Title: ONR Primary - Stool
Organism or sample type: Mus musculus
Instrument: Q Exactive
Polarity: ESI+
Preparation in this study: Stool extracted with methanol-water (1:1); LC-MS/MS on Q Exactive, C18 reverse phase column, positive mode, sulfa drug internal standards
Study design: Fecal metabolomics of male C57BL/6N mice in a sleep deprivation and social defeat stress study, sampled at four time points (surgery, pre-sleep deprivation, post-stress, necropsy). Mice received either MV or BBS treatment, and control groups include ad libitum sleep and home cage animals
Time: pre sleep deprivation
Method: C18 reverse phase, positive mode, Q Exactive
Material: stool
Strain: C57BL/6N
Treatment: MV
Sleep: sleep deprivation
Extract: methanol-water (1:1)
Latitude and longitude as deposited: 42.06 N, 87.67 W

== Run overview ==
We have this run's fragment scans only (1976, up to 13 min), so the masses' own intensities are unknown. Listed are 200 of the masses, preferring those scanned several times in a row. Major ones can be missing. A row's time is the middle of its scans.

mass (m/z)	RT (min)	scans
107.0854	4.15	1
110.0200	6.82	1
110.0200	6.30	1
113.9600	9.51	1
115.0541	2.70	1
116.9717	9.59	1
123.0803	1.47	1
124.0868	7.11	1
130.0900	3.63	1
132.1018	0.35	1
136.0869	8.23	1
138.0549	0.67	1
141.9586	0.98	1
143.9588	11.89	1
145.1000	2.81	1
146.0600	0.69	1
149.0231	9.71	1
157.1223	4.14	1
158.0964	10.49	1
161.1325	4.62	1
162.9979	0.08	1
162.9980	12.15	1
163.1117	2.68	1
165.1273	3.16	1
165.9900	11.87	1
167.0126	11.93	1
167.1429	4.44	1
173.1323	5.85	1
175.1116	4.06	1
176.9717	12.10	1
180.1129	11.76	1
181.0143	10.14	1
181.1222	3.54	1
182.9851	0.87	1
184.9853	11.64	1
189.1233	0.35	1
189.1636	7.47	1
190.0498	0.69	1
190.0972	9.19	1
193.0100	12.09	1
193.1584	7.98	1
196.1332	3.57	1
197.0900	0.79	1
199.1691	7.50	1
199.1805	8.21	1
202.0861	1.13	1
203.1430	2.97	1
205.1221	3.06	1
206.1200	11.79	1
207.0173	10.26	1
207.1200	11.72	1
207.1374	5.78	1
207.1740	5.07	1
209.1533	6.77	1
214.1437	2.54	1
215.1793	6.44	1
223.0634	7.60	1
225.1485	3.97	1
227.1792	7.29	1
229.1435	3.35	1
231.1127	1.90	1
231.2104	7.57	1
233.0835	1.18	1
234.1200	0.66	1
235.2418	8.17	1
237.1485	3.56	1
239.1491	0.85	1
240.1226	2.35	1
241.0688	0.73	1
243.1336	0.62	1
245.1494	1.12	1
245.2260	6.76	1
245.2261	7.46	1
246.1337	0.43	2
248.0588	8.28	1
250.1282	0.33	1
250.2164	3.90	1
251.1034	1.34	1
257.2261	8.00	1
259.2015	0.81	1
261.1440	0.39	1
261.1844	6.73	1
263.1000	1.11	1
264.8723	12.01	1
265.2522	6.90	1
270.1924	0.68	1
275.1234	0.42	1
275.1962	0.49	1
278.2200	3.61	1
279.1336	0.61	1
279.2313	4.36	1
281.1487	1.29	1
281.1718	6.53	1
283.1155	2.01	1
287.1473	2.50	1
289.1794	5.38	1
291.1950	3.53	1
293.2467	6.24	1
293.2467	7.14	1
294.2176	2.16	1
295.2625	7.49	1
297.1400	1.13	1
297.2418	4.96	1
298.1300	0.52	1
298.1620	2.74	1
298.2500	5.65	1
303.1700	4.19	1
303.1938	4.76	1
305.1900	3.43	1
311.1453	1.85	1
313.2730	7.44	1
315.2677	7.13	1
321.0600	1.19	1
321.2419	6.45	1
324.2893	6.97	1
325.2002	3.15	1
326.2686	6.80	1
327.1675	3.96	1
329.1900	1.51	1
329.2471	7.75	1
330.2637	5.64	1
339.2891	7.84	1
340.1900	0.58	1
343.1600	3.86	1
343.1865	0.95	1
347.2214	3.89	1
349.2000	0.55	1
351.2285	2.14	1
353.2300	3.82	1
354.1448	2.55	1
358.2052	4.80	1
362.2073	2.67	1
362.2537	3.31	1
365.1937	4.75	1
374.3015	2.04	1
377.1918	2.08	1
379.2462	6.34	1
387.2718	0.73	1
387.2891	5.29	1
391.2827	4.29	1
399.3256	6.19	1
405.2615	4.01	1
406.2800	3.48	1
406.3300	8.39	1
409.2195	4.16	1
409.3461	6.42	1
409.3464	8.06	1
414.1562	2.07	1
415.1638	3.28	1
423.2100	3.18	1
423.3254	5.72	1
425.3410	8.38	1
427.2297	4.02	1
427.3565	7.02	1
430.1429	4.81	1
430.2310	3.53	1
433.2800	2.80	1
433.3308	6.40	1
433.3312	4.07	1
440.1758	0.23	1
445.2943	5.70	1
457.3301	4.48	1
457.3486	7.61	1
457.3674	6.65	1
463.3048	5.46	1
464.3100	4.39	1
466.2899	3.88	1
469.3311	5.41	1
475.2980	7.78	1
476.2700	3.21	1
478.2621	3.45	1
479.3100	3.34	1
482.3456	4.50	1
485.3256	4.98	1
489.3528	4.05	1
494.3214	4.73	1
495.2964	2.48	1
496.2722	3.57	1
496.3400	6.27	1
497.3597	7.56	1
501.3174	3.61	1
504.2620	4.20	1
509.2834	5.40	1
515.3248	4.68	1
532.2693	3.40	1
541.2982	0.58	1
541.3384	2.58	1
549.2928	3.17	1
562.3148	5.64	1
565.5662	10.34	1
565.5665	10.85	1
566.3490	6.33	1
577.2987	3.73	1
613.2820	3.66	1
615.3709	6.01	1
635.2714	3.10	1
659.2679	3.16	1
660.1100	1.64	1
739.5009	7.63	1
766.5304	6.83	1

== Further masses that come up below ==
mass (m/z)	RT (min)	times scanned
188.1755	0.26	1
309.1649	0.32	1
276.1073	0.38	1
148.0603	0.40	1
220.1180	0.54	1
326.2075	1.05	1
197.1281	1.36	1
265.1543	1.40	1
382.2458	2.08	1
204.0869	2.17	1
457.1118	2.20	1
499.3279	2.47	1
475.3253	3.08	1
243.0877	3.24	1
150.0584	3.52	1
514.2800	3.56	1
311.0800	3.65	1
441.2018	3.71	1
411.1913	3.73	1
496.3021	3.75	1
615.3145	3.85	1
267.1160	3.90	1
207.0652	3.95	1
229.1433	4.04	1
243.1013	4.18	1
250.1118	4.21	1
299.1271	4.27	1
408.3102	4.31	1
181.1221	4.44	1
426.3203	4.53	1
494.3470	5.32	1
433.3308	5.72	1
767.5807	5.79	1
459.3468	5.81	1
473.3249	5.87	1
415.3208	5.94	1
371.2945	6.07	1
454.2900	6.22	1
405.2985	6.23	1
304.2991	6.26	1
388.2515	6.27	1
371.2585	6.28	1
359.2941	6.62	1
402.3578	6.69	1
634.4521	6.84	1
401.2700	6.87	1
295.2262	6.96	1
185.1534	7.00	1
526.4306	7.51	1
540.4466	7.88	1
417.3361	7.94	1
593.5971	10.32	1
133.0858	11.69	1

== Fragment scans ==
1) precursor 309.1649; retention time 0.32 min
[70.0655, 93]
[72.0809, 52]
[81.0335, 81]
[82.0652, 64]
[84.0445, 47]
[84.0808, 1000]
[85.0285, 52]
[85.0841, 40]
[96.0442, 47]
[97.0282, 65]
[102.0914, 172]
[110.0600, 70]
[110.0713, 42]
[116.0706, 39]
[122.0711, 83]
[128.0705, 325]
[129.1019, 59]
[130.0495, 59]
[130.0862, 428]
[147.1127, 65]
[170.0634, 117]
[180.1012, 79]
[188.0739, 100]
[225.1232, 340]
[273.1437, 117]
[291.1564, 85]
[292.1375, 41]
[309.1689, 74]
Neutral losses: 2 H2O to 273.1437. Likely fructosyl-lysine, NC(CCCCNCC(=O)C(O)C(O)C(O)CO)C(=O)O (C12H24N2O7, [M+H]+). Class: Carboxylic acids and derivatives.
Candidates for C12H24N2O7 [M+H]+, with the chance of each: fructosyl-lysine, NC(CCCCNCC(=O)C(O)C(O)C(O)CO)C(=O)O (0.77); other (0.23)

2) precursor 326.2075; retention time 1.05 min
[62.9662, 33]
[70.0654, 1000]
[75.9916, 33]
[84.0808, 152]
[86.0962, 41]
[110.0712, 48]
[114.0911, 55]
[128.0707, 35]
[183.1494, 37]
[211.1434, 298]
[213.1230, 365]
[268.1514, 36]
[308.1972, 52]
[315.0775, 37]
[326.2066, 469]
Tentatively Ile-Pro-Pro, CCC(C)C(N)C(=O)N1CCCC1C(=O)N1CCCC1C(=O)O or a related isomer (C16H27N3O4, [M+H]+). Class: Polypeptides.

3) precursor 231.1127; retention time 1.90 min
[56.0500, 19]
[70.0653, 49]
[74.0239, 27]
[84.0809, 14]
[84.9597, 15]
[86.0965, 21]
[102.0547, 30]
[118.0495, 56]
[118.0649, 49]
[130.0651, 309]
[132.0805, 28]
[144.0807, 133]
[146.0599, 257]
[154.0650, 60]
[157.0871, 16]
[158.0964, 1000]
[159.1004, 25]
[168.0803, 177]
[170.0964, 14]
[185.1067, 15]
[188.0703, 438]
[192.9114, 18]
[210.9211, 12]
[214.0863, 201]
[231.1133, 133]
Tetrahydroharman-3-carboxylic acid, C13H14N2O2, [M+H]+, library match (level 2). SMILES CC1NC(C(=O)O)Cc2c1[nH]c1ccccc21 A positional isomer or stereoisomer could give the same spectrum.

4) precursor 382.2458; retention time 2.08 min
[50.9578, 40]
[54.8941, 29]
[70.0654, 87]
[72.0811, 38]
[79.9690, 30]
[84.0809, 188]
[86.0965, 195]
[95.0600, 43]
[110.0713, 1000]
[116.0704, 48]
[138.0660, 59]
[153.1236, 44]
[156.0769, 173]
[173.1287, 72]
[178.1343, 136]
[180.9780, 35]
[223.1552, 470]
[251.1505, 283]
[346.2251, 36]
Tentatively CCC(C)C(NC(=O)C(Cc1cnc[nH]1)NC(=O)C(N)CC(C)C)C(=O)O or a related isomer (C18H31N5O4, [M+H]+).

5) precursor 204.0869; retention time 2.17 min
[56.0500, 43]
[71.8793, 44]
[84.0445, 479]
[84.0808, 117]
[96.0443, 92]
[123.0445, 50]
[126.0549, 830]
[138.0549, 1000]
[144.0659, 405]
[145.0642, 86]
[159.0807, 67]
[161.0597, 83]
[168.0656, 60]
N-acetylglucosamine, C8H15NO6, [M+H-H2O]+, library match (level 2). SMILES CC(=O)NC1C(O)OC(CO)C(O)C1O Stereochemistry is not determined.

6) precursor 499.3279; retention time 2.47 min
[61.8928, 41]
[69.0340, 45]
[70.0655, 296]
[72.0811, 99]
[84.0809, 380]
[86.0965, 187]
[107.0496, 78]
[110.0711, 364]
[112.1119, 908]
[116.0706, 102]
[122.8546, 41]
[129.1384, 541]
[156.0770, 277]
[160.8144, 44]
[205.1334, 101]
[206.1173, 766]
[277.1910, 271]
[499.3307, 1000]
Tentatively O=C(CCc1ccccc1O)NCCCNCCCCNCCCNC(=O)CCc1ccccc1O or a related isomer (C28H42N4O4, [M+H]+).
Candidates for C28H42N4O4 [M+H]+, with the chance of each: O=C(CCc1ccccc1O)NCCCNCCCCNCCCNC(=O)CCc1ccccc1O (0.17); NCCCNCCCCN(CCCNC(=O)CCc1ccc(O)cc1)C(=O)CCc1ccc(O)cc1 (in silico) (0.07); O=C(CCc1ccc(O)cc1)NCCCNCCCCNCCCNC(=O)CCc1ccc(O)cc1 (0.04); other (0.72)

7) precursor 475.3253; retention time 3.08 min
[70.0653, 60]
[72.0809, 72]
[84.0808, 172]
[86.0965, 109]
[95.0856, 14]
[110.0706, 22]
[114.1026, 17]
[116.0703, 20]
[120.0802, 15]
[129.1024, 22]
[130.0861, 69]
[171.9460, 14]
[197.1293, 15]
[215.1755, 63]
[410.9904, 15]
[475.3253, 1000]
Tentatively O=C1CCCCC(=O)NCCCCCCNC(=O)CCCCC(=O)NCCCCCCN1 (C24H44N4O4, [M+Na]+). Class: Lactams. Another ion of the same compound would help confirm this.

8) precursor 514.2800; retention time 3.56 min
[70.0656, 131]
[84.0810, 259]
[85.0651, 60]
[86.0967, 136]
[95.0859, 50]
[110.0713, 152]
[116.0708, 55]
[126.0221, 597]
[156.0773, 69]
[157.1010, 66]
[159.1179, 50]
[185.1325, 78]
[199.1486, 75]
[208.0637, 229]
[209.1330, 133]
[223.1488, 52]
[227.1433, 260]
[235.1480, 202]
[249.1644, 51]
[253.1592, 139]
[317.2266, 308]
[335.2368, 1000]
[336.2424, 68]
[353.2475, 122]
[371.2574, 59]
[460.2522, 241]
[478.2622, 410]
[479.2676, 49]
Tentatively 7-oxo-taurodeoxycholate, CC(CCC(=O)NCCS(=O)(=O)O)C1CCC2C3C(=O)CC4CC(O)CCC4(C)C3CC(O)C12C (C26H43NO7S, [M+H]+).
Candidates for C26H43NO7S [M+H]+, with the chance of each: 7-oxo-taurodeoxycholate, CC(CCC(=O)NCCS(=O)(=O)O)C1CCC2C3C(=O)CC4CC(O)CCC4(C)C3CC(O)C12C (0.53); other (0.47)

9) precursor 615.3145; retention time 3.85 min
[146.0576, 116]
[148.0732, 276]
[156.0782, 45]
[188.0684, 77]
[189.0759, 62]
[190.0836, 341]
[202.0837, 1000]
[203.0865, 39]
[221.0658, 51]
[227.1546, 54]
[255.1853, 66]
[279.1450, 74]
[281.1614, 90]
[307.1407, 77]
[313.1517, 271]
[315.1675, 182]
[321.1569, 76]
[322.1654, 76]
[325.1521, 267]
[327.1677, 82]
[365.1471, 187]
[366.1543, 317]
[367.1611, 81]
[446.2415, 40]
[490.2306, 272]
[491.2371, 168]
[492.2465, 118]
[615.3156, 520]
Tentatively Urobilinogen, CCC1=C(C)C(Cc2[nH]c(Cc3[nH]c(CC4NC(=O)C(C)=C4CC)c(C)c3CCC(=O)O)c(CCC(=O)O)c2C)NC1=O (C33H44N4O6, [M+Na]+).
Candidates for C33H44N4O6 [M+Na]+, with the chance of each: Urobilinogen, CCC1=C(C)C(Cc2[nH]c(Cc3[nH]c(CC4NC(=O)C(C)=C4CC)c(C)c3CCC(=O)O)c(CCC(=O)O)c2C)NC1=O (0.64); CCC1=C(C)C(Cc2[nH]c(Cc3[nH]c(CC4NC(=O)C(CC)=C4C)c(C)c3CCC(=O)O)c(CCC(=O)O)c2C)NC1=O (0.04); other (0.32)

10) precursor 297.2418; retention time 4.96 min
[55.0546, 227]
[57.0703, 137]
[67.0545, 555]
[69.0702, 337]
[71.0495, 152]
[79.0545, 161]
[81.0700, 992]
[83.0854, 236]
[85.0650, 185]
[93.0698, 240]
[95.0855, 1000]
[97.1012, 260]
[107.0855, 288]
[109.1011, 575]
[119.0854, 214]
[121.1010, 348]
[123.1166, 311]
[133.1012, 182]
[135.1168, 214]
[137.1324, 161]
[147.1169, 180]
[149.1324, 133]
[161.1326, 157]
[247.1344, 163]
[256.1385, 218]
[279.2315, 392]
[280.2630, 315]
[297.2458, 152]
Neutral losses: H2O to 279.2315. A weak lead: FA 18:1;O2, C18H34O4, [M+H-H2O]+.

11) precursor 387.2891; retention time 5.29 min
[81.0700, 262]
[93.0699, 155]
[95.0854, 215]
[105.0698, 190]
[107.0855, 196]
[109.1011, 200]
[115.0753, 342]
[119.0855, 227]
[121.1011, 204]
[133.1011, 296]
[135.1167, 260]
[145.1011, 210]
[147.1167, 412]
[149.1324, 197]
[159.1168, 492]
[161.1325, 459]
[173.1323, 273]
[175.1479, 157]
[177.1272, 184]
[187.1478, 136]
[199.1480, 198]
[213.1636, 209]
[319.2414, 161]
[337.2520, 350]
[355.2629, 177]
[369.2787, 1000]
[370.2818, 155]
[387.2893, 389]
Neutral losses: H2O to 369.2787, CH4O to 355.2629. [M+H-2H2O]+ of C25H42O5; probably COC(=O)CCC(C)C1CCC2C3C(O)C(O)C4CC(O)CCC4(C)C3CCC12C or a near isomer. Class: Steroids and steroid derivatives.
Candidates, with the chance of each: COC(=O)CCC(C)C1CCC2C3C(O)C(O)C4CC(O)CCC4(C)C3CCC12C as [M+H-2H2O]+ (0.23); COC(=O)CCC(C)C1CCC2C3C(O)CC4(O)CC(O)CCC4(C)C3CCC12C as [M+H-2H2O]+ (0.08); COC(=O)CCC(C)C1CCC2C3CC(=O)C4CC(O)CCC4(C)C3CCC12C as [M+H-H2O]+ (0.04); other (0.65)

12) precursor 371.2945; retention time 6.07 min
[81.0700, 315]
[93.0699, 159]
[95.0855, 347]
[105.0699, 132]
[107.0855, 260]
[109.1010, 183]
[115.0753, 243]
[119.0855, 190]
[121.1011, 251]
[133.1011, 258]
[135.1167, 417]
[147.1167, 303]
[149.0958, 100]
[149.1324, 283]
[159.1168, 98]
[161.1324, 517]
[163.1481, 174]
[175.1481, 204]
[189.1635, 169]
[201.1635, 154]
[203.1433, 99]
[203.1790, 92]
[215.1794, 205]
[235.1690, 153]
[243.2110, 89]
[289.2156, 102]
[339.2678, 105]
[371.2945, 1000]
Neutral losses: CH4O to 339.2678. [M+H-2H2O]+ of C25H42O4; probably Methyl Deoxycholate, COC(=O)CCC(C)C1CCC2C3CCC4CC(O)CCC4(C)C3CC(O)C12C or a near isomer. Class: Steroids and steroid derivatives.
Candidates, with the chance of each: Methyl Deoxycholate, COC(=O)CCC(C)C1CCC2C3CCC4CC(O)CCC4(C)C3CC(O)C12C as [M+H-2H2O]+ (0.24); COC(=O)CCC(C)C1CCC2C3C(O)CC4CC(O)CCC4(C)C3CCC12C as [M+H-2H2O]+ (0.06); COC(=O)CCC(C)C1CCC2C3CCC4C=CCCC4(C)C3CC(O)C12C as [M+H-H2O]+ (0.05); COC(=O)CCC(C)C1CCC2C3CCC4CC(O)CCC4(C)C3C(O)CC12C as [M+H-2H2O]+ (0.05); CC(CCC(=O)O)C1(C)CCC2C3C(O)CC4CC(O)CCC4(C)C3CCC21C as [M+H-2H2O]+ (0.03); other (0.57)

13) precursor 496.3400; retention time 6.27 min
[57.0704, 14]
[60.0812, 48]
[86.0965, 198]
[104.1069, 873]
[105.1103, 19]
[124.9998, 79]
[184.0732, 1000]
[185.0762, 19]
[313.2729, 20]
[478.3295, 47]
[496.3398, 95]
lysophosphatidylcholine; LPC 16:0; C24H50NO7P; [M+H]+. Branching and the place of the chain on the backbone are not determined.

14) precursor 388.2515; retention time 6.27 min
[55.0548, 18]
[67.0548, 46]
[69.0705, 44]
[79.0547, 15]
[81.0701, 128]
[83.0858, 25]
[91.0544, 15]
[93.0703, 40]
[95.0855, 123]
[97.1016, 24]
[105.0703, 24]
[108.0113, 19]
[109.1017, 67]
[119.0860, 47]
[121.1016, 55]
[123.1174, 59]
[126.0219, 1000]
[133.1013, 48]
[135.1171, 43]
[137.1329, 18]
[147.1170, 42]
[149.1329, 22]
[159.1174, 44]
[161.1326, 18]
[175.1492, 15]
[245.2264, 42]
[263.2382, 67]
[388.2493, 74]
Likely the lipid FA 18:2 amide of taurine (C20H37NO4S, [M+H]+).

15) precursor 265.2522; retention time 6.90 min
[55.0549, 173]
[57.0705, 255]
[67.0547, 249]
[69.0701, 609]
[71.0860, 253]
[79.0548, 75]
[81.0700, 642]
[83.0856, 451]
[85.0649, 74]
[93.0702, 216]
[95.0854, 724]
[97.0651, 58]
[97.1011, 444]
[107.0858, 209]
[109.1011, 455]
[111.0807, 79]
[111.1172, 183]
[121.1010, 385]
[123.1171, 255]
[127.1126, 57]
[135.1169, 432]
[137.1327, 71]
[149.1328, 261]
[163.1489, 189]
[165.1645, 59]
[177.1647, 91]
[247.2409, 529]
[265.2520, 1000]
Lipid FA 18:1 (C18H34O2, [M+H-H2O]+), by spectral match.

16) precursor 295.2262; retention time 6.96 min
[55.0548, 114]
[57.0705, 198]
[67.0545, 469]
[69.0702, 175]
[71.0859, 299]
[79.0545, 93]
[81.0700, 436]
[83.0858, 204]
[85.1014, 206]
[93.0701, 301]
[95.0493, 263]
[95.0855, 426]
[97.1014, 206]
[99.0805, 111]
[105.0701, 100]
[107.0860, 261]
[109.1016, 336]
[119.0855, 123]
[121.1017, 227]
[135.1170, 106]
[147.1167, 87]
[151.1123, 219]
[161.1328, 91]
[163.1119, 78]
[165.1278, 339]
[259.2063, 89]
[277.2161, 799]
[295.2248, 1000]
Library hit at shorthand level: FA 18:3;O | C18H30O3 | [M+H]+. The places of the oxygens and of any double bond are not determined.

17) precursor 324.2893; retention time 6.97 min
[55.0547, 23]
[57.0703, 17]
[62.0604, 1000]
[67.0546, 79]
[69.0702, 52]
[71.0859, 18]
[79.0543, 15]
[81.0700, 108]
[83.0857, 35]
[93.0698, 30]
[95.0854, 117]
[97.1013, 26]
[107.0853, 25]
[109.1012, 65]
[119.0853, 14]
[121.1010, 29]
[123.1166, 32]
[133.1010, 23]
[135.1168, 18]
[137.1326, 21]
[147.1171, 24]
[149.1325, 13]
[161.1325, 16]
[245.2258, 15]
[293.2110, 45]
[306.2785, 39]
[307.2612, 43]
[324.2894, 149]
Lipid NAE 18:2 (C20H37NO2, [M+H]+); chains and positions are not fixed.

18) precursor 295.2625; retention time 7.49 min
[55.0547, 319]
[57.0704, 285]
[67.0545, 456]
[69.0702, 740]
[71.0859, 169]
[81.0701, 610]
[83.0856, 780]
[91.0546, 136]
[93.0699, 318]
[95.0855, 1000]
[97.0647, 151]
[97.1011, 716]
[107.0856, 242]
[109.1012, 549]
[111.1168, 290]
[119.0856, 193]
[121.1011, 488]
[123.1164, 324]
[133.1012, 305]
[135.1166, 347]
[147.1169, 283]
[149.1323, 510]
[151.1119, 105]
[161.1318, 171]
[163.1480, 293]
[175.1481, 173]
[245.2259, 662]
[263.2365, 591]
Neutral losses: CH4O to 263.2365. A weak lead: FA 18:1;O methyl ester, C19H36O3, [M+H-H2O]+.

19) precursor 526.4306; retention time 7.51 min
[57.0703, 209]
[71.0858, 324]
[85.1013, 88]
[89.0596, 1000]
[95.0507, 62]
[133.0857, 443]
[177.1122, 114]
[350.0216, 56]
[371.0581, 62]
Tentatively CCCCCCCCCCCCCOCCOCCOCCOCCOCCOCCOCCO or a related isomer (C27H56O8, [M+NH4]+).

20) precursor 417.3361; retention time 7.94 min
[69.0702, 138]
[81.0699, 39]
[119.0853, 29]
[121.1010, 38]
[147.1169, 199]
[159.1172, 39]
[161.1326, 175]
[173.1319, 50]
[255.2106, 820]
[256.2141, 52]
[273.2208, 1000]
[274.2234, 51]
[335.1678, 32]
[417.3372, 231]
C27H44O3, seen as [M+H]+. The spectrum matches Tigogenin, CC1CCC2(OC1)OC1CC3C4CCC5CC(O)CCC5(C)C4CCC3(C)C1C2C (MSI level 2). A positional isomer or stereoisomer could give the same spectrum.

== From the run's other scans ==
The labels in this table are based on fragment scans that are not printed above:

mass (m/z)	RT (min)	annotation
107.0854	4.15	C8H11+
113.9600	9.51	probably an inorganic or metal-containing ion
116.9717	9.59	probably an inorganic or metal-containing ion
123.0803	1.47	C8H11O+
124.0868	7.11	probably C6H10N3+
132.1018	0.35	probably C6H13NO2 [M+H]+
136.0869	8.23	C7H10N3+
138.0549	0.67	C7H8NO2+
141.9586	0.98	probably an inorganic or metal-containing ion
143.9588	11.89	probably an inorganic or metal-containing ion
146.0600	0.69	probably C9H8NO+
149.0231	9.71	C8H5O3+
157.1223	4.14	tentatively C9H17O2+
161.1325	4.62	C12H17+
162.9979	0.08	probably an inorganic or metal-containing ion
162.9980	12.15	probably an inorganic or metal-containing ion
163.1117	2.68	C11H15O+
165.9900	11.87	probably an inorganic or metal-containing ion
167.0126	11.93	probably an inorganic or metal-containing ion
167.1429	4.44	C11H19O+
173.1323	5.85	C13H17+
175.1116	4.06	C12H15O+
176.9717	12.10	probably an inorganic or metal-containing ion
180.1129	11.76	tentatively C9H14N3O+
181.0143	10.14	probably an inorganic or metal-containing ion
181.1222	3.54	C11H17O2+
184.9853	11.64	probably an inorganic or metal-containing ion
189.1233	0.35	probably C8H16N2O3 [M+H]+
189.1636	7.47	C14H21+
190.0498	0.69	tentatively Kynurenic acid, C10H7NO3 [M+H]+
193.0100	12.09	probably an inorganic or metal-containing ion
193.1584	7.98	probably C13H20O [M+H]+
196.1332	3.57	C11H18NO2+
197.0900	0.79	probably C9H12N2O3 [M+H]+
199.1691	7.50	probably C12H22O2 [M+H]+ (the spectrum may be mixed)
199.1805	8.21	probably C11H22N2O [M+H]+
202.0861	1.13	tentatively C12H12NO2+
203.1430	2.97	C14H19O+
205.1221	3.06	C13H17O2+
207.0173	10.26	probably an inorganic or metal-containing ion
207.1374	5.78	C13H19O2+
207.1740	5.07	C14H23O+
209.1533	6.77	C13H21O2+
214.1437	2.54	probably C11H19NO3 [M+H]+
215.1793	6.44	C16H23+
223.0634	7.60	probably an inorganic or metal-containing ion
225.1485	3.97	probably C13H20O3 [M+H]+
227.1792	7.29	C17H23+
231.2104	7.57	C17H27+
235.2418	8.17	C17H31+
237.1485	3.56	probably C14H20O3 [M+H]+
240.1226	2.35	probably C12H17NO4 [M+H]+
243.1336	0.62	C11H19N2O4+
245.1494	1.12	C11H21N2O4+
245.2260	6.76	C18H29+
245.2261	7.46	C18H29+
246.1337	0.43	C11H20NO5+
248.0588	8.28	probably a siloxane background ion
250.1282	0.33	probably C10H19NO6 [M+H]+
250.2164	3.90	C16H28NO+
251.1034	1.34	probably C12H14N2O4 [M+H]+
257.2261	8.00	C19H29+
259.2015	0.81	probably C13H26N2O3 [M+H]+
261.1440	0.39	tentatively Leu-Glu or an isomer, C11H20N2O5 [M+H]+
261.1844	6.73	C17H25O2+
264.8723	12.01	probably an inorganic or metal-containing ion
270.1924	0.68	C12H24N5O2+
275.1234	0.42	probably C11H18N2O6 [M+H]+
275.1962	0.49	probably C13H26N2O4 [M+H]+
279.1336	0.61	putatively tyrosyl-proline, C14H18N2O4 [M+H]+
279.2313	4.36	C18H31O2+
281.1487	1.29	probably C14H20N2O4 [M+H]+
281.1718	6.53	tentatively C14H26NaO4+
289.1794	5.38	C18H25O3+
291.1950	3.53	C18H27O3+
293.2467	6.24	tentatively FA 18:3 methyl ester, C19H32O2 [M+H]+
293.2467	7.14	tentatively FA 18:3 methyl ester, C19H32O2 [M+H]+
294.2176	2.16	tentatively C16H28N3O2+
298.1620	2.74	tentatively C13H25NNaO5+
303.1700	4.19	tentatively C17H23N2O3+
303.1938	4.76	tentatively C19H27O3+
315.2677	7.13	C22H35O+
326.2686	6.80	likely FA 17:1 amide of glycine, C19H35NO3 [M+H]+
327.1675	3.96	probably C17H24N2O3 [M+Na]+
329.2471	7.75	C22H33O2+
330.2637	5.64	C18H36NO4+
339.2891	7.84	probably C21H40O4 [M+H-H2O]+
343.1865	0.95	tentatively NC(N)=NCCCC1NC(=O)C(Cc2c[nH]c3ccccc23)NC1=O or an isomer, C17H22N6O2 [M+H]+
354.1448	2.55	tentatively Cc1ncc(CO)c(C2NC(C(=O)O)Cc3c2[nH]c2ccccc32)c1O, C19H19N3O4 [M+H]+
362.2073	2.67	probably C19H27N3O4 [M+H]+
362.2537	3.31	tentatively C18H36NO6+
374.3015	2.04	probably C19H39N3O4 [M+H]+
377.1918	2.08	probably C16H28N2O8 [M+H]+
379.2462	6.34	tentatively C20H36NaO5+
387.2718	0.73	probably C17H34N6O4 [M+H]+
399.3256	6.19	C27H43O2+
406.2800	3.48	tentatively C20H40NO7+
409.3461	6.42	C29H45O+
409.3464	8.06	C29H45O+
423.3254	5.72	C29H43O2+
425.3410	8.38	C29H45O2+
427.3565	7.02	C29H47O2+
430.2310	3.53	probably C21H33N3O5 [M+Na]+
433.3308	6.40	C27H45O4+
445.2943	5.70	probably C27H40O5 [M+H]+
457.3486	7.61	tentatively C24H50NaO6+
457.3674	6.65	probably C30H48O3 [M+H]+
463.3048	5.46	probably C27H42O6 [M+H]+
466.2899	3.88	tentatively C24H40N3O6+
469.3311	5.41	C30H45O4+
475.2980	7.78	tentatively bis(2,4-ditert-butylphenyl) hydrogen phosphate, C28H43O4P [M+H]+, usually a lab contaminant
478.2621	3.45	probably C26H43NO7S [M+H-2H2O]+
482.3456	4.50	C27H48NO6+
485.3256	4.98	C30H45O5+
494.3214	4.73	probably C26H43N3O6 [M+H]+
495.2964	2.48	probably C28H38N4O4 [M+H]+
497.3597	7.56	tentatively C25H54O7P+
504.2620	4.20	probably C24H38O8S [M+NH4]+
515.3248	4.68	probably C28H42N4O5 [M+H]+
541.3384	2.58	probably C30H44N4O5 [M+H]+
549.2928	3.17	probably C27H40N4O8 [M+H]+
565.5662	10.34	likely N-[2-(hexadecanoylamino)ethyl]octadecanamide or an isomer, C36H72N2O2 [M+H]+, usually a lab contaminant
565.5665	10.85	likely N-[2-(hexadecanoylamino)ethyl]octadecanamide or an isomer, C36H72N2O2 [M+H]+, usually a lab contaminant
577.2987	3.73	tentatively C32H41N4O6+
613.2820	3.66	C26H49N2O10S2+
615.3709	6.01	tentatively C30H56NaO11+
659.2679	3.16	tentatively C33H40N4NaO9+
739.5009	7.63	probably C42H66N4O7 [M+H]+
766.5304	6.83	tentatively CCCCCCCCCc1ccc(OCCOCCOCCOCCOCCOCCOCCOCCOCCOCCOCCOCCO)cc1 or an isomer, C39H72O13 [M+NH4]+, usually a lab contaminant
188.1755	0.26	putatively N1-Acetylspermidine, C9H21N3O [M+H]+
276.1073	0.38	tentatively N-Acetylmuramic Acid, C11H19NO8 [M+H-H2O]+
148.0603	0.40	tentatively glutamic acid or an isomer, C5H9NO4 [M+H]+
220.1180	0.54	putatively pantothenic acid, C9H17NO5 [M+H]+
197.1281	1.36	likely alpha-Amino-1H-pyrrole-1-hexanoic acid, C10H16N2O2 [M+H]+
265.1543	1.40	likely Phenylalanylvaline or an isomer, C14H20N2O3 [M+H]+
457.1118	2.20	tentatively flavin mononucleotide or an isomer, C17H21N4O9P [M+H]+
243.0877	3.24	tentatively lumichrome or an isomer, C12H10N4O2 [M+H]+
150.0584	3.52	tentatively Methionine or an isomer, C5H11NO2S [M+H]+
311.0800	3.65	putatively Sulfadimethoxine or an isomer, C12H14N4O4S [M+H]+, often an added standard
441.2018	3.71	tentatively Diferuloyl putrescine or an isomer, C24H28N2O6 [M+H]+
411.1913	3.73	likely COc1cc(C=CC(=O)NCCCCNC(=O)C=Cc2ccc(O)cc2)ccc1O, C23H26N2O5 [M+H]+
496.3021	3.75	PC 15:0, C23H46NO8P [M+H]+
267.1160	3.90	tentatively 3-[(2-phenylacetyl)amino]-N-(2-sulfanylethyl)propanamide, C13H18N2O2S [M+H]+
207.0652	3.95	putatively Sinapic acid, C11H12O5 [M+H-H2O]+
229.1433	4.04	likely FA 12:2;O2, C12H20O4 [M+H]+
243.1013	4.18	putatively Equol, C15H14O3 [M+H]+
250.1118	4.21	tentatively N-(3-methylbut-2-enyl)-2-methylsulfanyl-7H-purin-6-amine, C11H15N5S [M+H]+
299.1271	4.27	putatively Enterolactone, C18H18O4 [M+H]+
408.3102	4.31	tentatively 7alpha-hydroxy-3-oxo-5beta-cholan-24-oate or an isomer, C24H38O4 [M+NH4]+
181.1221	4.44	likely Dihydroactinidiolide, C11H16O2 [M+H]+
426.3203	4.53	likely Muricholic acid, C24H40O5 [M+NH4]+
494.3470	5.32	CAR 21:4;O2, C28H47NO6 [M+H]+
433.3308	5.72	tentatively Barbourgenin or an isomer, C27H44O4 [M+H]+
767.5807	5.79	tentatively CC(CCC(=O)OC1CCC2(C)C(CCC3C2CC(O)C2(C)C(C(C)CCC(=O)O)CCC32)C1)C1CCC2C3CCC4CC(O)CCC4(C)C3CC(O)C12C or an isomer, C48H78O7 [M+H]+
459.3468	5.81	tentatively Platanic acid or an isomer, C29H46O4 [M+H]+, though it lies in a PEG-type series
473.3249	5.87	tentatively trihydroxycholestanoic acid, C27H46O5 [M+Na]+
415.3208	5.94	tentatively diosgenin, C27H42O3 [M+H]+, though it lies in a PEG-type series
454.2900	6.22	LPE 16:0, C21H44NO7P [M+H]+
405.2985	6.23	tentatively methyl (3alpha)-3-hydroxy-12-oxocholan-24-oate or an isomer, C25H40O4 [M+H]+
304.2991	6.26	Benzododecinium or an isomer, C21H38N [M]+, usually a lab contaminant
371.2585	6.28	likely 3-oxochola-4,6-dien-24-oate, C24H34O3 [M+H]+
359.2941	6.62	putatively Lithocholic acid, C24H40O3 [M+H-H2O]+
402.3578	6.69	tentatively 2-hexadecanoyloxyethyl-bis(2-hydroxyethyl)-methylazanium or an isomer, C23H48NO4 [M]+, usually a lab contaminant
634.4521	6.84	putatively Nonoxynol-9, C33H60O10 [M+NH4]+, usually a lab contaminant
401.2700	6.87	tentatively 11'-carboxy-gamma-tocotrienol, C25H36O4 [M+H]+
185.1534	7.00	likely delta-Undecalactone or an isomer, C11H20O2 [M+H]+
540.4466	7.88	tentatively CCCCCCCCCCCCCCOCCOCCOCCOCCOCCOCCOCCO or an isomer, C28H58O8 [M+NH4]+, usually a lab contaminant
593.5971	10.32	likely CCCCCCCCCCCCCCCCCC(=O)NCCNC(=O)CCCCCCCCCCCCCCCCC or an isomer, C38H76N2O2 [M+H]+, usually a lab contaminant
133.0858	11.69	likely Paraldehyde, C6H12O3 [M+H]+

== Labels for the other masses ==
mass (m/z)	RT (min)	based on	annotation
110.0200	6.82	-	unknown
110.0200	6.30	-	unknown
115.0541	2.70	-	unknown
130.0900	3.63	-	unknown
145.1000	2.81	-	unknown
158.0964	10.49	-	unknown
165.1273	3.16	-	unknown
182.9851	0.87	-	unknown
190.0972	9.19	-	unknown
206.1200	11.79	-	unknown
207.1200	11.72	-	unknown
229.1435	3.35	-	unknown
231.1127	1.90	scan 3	putatively Tetrahydroharman-3-carboxylic acid, C13H14N2O2 [M+H]+
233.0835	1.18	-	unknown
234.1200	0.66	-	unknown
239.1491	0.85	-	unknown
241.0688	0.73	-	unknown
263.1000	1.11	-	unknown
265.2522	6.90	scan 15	putatively FA 18:1, C18H34O2 [M+H-H2O]+
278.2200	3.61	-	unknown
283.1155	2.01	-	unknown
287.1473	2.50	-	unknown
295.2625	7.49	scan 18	tentatively FA 18:1;O methyl ester, C19H36O3 [M+H-H2O]+
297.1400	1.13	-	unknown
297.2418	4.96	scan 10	tentatively FA 18:1;O2, C18H34O4 [M+H-H2O]+
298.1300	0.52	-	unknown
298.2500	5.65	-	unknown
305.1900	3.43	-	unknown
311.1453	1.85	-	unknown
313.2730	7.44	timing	probably [M+H]+ of the molecule that gives 295.2625 (tentatively FA 18:1;O methyl ester)
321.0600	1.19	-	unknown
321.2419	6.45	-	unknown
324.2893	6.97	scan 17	NAE 18:2, C20H37NO2 [M+H]+
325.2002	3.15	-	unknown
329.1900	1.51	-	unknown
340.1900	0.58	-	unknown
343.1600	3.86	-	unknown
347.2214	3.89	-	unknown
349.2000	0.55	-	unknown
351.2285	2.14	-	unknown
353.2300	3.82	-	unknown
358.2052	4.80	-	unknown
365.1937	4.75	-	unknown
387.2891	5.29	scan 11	likely COC(=O)CCC(C)C1CCC2C3C(O)C(O)C4CC(O)CCC4(C)C3CCC12C or an isomer, C25H42O5 [M+H-2H2O]+
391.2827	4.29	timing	probably [M+H]+ of the molecule that gives 408.3102 (tentatively 7alpha-hydroxy-3-oxo-5beta-cholan-24-oate or an isomer)
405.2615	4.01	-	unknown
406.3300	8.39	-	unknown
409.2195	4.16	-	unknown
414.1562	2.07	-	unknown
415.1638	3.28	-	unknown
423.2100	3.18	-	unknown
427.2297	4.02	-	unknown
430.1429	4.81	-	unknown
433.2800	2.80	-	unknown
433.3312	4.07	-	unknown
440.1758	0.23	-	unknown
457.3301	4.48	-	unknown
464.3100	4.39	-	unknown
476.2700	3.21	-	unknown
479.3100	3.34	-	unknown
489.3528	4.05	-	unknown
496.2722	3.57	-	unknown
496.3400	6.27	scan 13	LPC 16:0, C24H50NO7P [M+H]+
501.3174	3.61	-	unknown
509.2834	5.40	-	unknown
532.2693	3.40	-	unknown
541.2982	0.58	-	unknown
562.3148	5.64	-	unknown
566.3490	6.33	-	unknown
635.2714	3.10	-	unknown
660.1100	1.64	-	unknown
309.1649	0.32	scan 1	likely fructosyl-lysine, C12H24N2O7 [M+H]+
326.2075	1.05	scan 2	tentatively Ile-Pro-Pro or an isomer, C16H27N3O4 [M+H]+
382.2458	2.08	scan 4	tentatively CCC(C)C(NC(=O)C(Cc1cnc[nH]1)NC(=O)C(N)CC(C)C)C(=O)O or an isomer, C18H31N5O4 [M+H]+
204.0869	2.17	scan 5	putatively N-acetylglucosamine, C8H15NO6 [M+H-H2O]+
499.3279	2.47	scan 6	tentatively O=C(CCc1ccccc1O)NCCCNCCCCNCCCNC(=O)CCc1ccccc1O or an isomer, C28H42N4O4 [M+H]+
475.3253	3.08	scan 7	tentatively O=C1CCCCC(=O)NCCCCCCNC(=O)CCCCC(=O)NCCCCCCN1, C24H44N4O4 [M+Na]+, usually a lab contaminant
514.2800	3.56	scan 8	tentatively 7-oxo-taurodeoxycholate, C26H43NO7S [M+H]+
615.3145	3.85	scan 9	tentatively Urobilinogen, C33H44N4O6 [M+Na]+
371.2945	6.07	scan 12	likely Methyl Deoxycholate or an isomer, C25H42O4 [M+H-2H2O]+, though it lies in a PEG-type series
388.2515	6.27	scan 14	likely FA 18:2 amide of taurine, C20H37NO4S [M+H]+
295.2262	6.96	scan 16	putatively FA 18:3;O, C18H30O3 [M+H]+
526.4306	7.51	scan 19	tentatively CCCCCCCCCCCCCOCCOCCOCCOCCOCCOCCOCCO or an isomer, C27H56O8 [M+NH4]+, usually a lab contaminant
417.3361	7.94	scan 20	putatively Tigogenin, C27H44O3 [M+H]+

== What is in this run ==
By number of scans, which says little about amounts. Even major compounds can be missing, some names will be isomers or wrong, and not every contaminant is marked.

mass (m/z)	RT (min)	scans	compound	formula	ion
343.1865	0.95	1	tentatively NC(N)=NCCCC1NC(=O)C(Cc2c[nH]c3ccccc23)NC1=O or an isomer	C17H22N6O2	[M+H]+
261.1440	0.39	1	tentatively Leu-Glu or an isomer	C11H20N2O5	[M+H]+
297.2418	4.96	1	tentatively FA 18:1;O2	C18H34O4	[M+H-H2O]+
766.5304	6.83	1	tentatively CCCCCCCCCc1ccc(OCCOCCOCCOCCOCCOCCOCCOCCOCCOCCOCCOCCO)cc1 or an isomer, usually a lab contaminant	C39H72O13	[M+NH4]+
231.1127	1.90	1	putatively Tetrahydroharman-3-carboxylic acid	C13H14N2O2	[M+H]+
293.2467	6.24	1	tentatively FA 18:3 methyl ester	C19H32O2	[M+H]+
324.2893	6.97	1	NAE 18:2	C20H37NO2	[M+H]+
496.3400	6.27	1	LPC 16:0	C24H50NO7P	[M+H]+
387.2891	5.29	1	likely COC(=O)CCC(C)C1CCC2C3C(O)C(O)C4CC(O)CCC4(C)C3CCC12C or an isomer	C25H42O5	[M+H-2H2O]+
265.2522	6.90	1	putatively FA 18:1	C18H34O2	[M+H-H2O]+
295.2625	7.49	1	tentatively FA 18:1;O methyl ester	C19H36O3	[M+H-H2O]+
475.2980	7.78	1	tentatively bis(2,4-ditert-butylphenyl) hydrogen phosphate, usually a lab contaminant	C28H43O4P	[M+H]+
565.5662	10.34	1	likely N-[2-(hexadecanoylamino)ethyl]octadecanamide or an isomer, usually a lab contaminant	C36H72N2O2	[M+H]+
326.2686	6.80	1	likely FA 17:1 amide of glycine	C19H35NO3	[M+H]+
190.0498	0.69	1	tentatively Kynurenic acid	C10H7NO3	[M+H]+
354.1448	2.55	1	tentatively Cc1ncc(CO)c(C2NC(C(=O)O)Cc3c2[nH]c2ccccc32)c1O	C19H19N3O4	[M+H]+
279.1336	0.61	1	putatively tyrosyl-proline	C14H18N2O4	[M+H]+
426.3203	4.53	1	likely Muricholic acid	C24H40O5	[M+NH4]+
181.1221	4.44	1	likely Dihydroactinidiolide	C11H16O2	[M+H]+
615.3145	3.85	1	tentatively Urobilinogen	C33H44N4O6	[M+Na]+
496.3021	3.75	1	PC 15:0	C23H46NO8P	[M+H]+
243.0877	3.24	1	tentatively lumichrome or an isomer	C12H10N4O2	[M+H]+
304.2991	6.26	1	Benzododecinium or an isomer, usually a lab contaminant	C21H38N	[M]+
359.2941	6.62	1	putatively Lithocholic acid	C24H40O3	[M+H-H2O]+
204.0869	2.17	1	putatively N-acetylglucosamine	C8H15NO6	[M+H-H2O]+
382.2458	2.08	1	tentatively CCC(C)C(NC(=O)C(Cc1cnc[nH]1)NC(=O)C(N)CC(C)C)C(=O)O or an isomer	C18H31N5O4	[M+H]+
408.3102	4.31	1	tentatively 7alpha-hydroxy-3-oxo-5beta-cholan-24-oate or an isomer	C24H38O4	[M+NH4]+
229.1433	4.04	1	likely FA 12:2;O2	C12H20O4	[M+H]+
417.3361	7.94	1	putatively Tigogenin	C27H44O3	[M+H]+
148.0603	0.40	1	tentatively glutamic acid or an isomer	C5H9NO4	[M+H]+
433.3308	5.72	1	tentatively Barbourgenin or an isomer	C27H44O4	[M+H]+
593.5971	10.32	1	likely CCCCCCCCCCCCCCCCCC(=O)NCCNC(=O)CCCCCCCCCCCCCCCCC or an isomer, usually a lab contaminant	C38H76N2O2	[M+H]+
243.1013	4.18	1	putatively Equol	C15H14O3	[M+H]+
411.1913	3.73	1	likely COc1cc(C=CC(=O)NCCCCNC(=O)C=Cc2ccc(O)cc2)ccc1O	C23H26N2O5	[M+H]+
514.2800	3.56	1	tentatively 7-oxo-taurodeoxycholate	C26H43NO7S	[M+H]+
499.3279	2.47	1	tentatively O=C(CCc1ccccc1O)NCCCNCCCCNCCCNC(=O)CCc1ccccc1O or an isomer	C28H42N4O4	[M+H]+
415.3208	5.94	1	tentatively diosgenin	C27H42O3	[M+H]+
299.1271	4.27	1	putatively Enterolactone	C18H18O4	[M+H]+
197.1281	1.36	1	likely alpha-Amino-1H-pyrrole-1-hexanoic acid	C10H16N2O2	[M+H]+
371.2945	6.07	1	likely Methyl Deoxycholate or an isomer	C25H42O4	[M+H-2H2O]+
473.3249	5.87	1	tentatively trihydroxycholestanoic acid	C27H46O5	[M+Na]+
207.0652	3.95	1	putatively Sinapic acid	C11H12O5	[M+H-H2O]+
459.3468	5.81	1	tentatively Platanic acid or an isomer	C29H46O4	[M+H]+
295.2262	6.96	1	putatively FA 18:3;O	C18H30O3	[M+H]+
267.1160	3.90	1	tentatively 3-[(2-phenylacetyl)amino]-N-(2-sulfanylethyl)propanamide	C13H18N2O2S	[M+H]+
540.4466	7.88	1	tentatively CCCCCCCCCCCCCCOCCOCCOCCOCCOCCOCCOCCO or an isomer, usually a lab contaminant	C28H58O8	[M+NH4]+
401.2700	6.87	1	tentatively 11'-carboxy-gamma-tocotrienol	C25H36O4	[M+H]+
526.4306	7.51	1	tentatively CCCCCCCCCCCCCOCCOCCOCCOCCOCCOCCOCCO or an isomer, usually a lab contaminant	C27H56O8	[M+NH4]+
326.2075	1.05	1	tentatively Ile-Pro-Pro or an isomer	C16H27N3O4	[M+H]+
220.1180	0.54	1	putatively pantothenic acid	C9H17NO5	[M+H]+
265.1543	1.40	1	likely Phenylalanylvaline or an isomer	C14H20N2O3	[M+H]+
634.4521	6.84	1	putatively Nonoxynol-9, usually a lab contaminant	C33H60O10	[M+NH4]+
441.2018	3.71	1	tentatively Diferuloyl putrescine or an isomer	C24H28N2O6	[M+H]+
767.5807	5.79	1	tentatively CC(CCC(=O)OC1CCC2(C)C(CCC3C2CC(O)C2(C)C(C(C)CCC(=O)O)CCC32)C1)C1CCC2C3CCC4CC(O)CCC4(C)C3CC(O)C12C or an isomer	C48H78O7	[M+H]+
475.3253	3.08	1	tentatively O=C1CCCCC(=O)NCCCCCCNC(=O)CCCCC(=O)NCCCCCCN1, usually a lab contaminant	C24H44N4O4	[M+Na]+
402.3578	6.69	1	tentatively 2-hexadecanoyloxyethyl-bis(2-hydroxyethyl)-methylazanium or an isomer, usually a lab contaminant	C23H48NO4	[M]+
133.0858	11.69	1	likely Paraldehyde	C6H12O3	[M+H]+
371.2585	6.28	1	likely 3-oxochola-4,6-dien-24-oate	C24H34O3	[M+H]+
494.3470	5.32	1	CAR 21:4;O2	C28H47NO6	[M+H]+
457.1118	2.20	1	tentatively flavin mononucleotide or an isomer	C17H21N4O9P	[M+H]+
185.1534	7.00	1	likely delta-Undecalactone or an isomer	C11H20O2	[M+H]+
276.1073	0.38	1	tentatively N-Acetylmuramic Acid	C11H19NO8	[M+H-H2O]+
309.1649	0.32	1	likely fructosyl-lysine	C12H24N2O7	[M+H]+
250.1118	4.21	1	tentatively N-(3-methylbut-2-enyl)-2-methylsulfanyl-7H-purin-6-amine	C11H15N5S	[M+H]+
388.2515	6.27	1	likely FA 18:2 amide of taurine	C20H37NO4S	[M+H]+
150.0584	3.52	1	tentatively Methionine or an isomer	C5H11NO2S	[M+H]+
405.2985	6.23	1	tentatively methyl (3alpha)-3-hydroxy-12-oxocholan-24-oate or an isomer	C25H40O4	[M+H]+
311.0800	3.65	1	putatively Sulfadimethoxine or an isomer, often an added standard	C12H14N4O4S	[M+H]+
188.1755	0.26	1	putatively N1-Acetylspermidine	C9H21N3O	[M+H]+
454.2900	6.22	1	LPE 16:0	C21H44NO7P	[M+H]+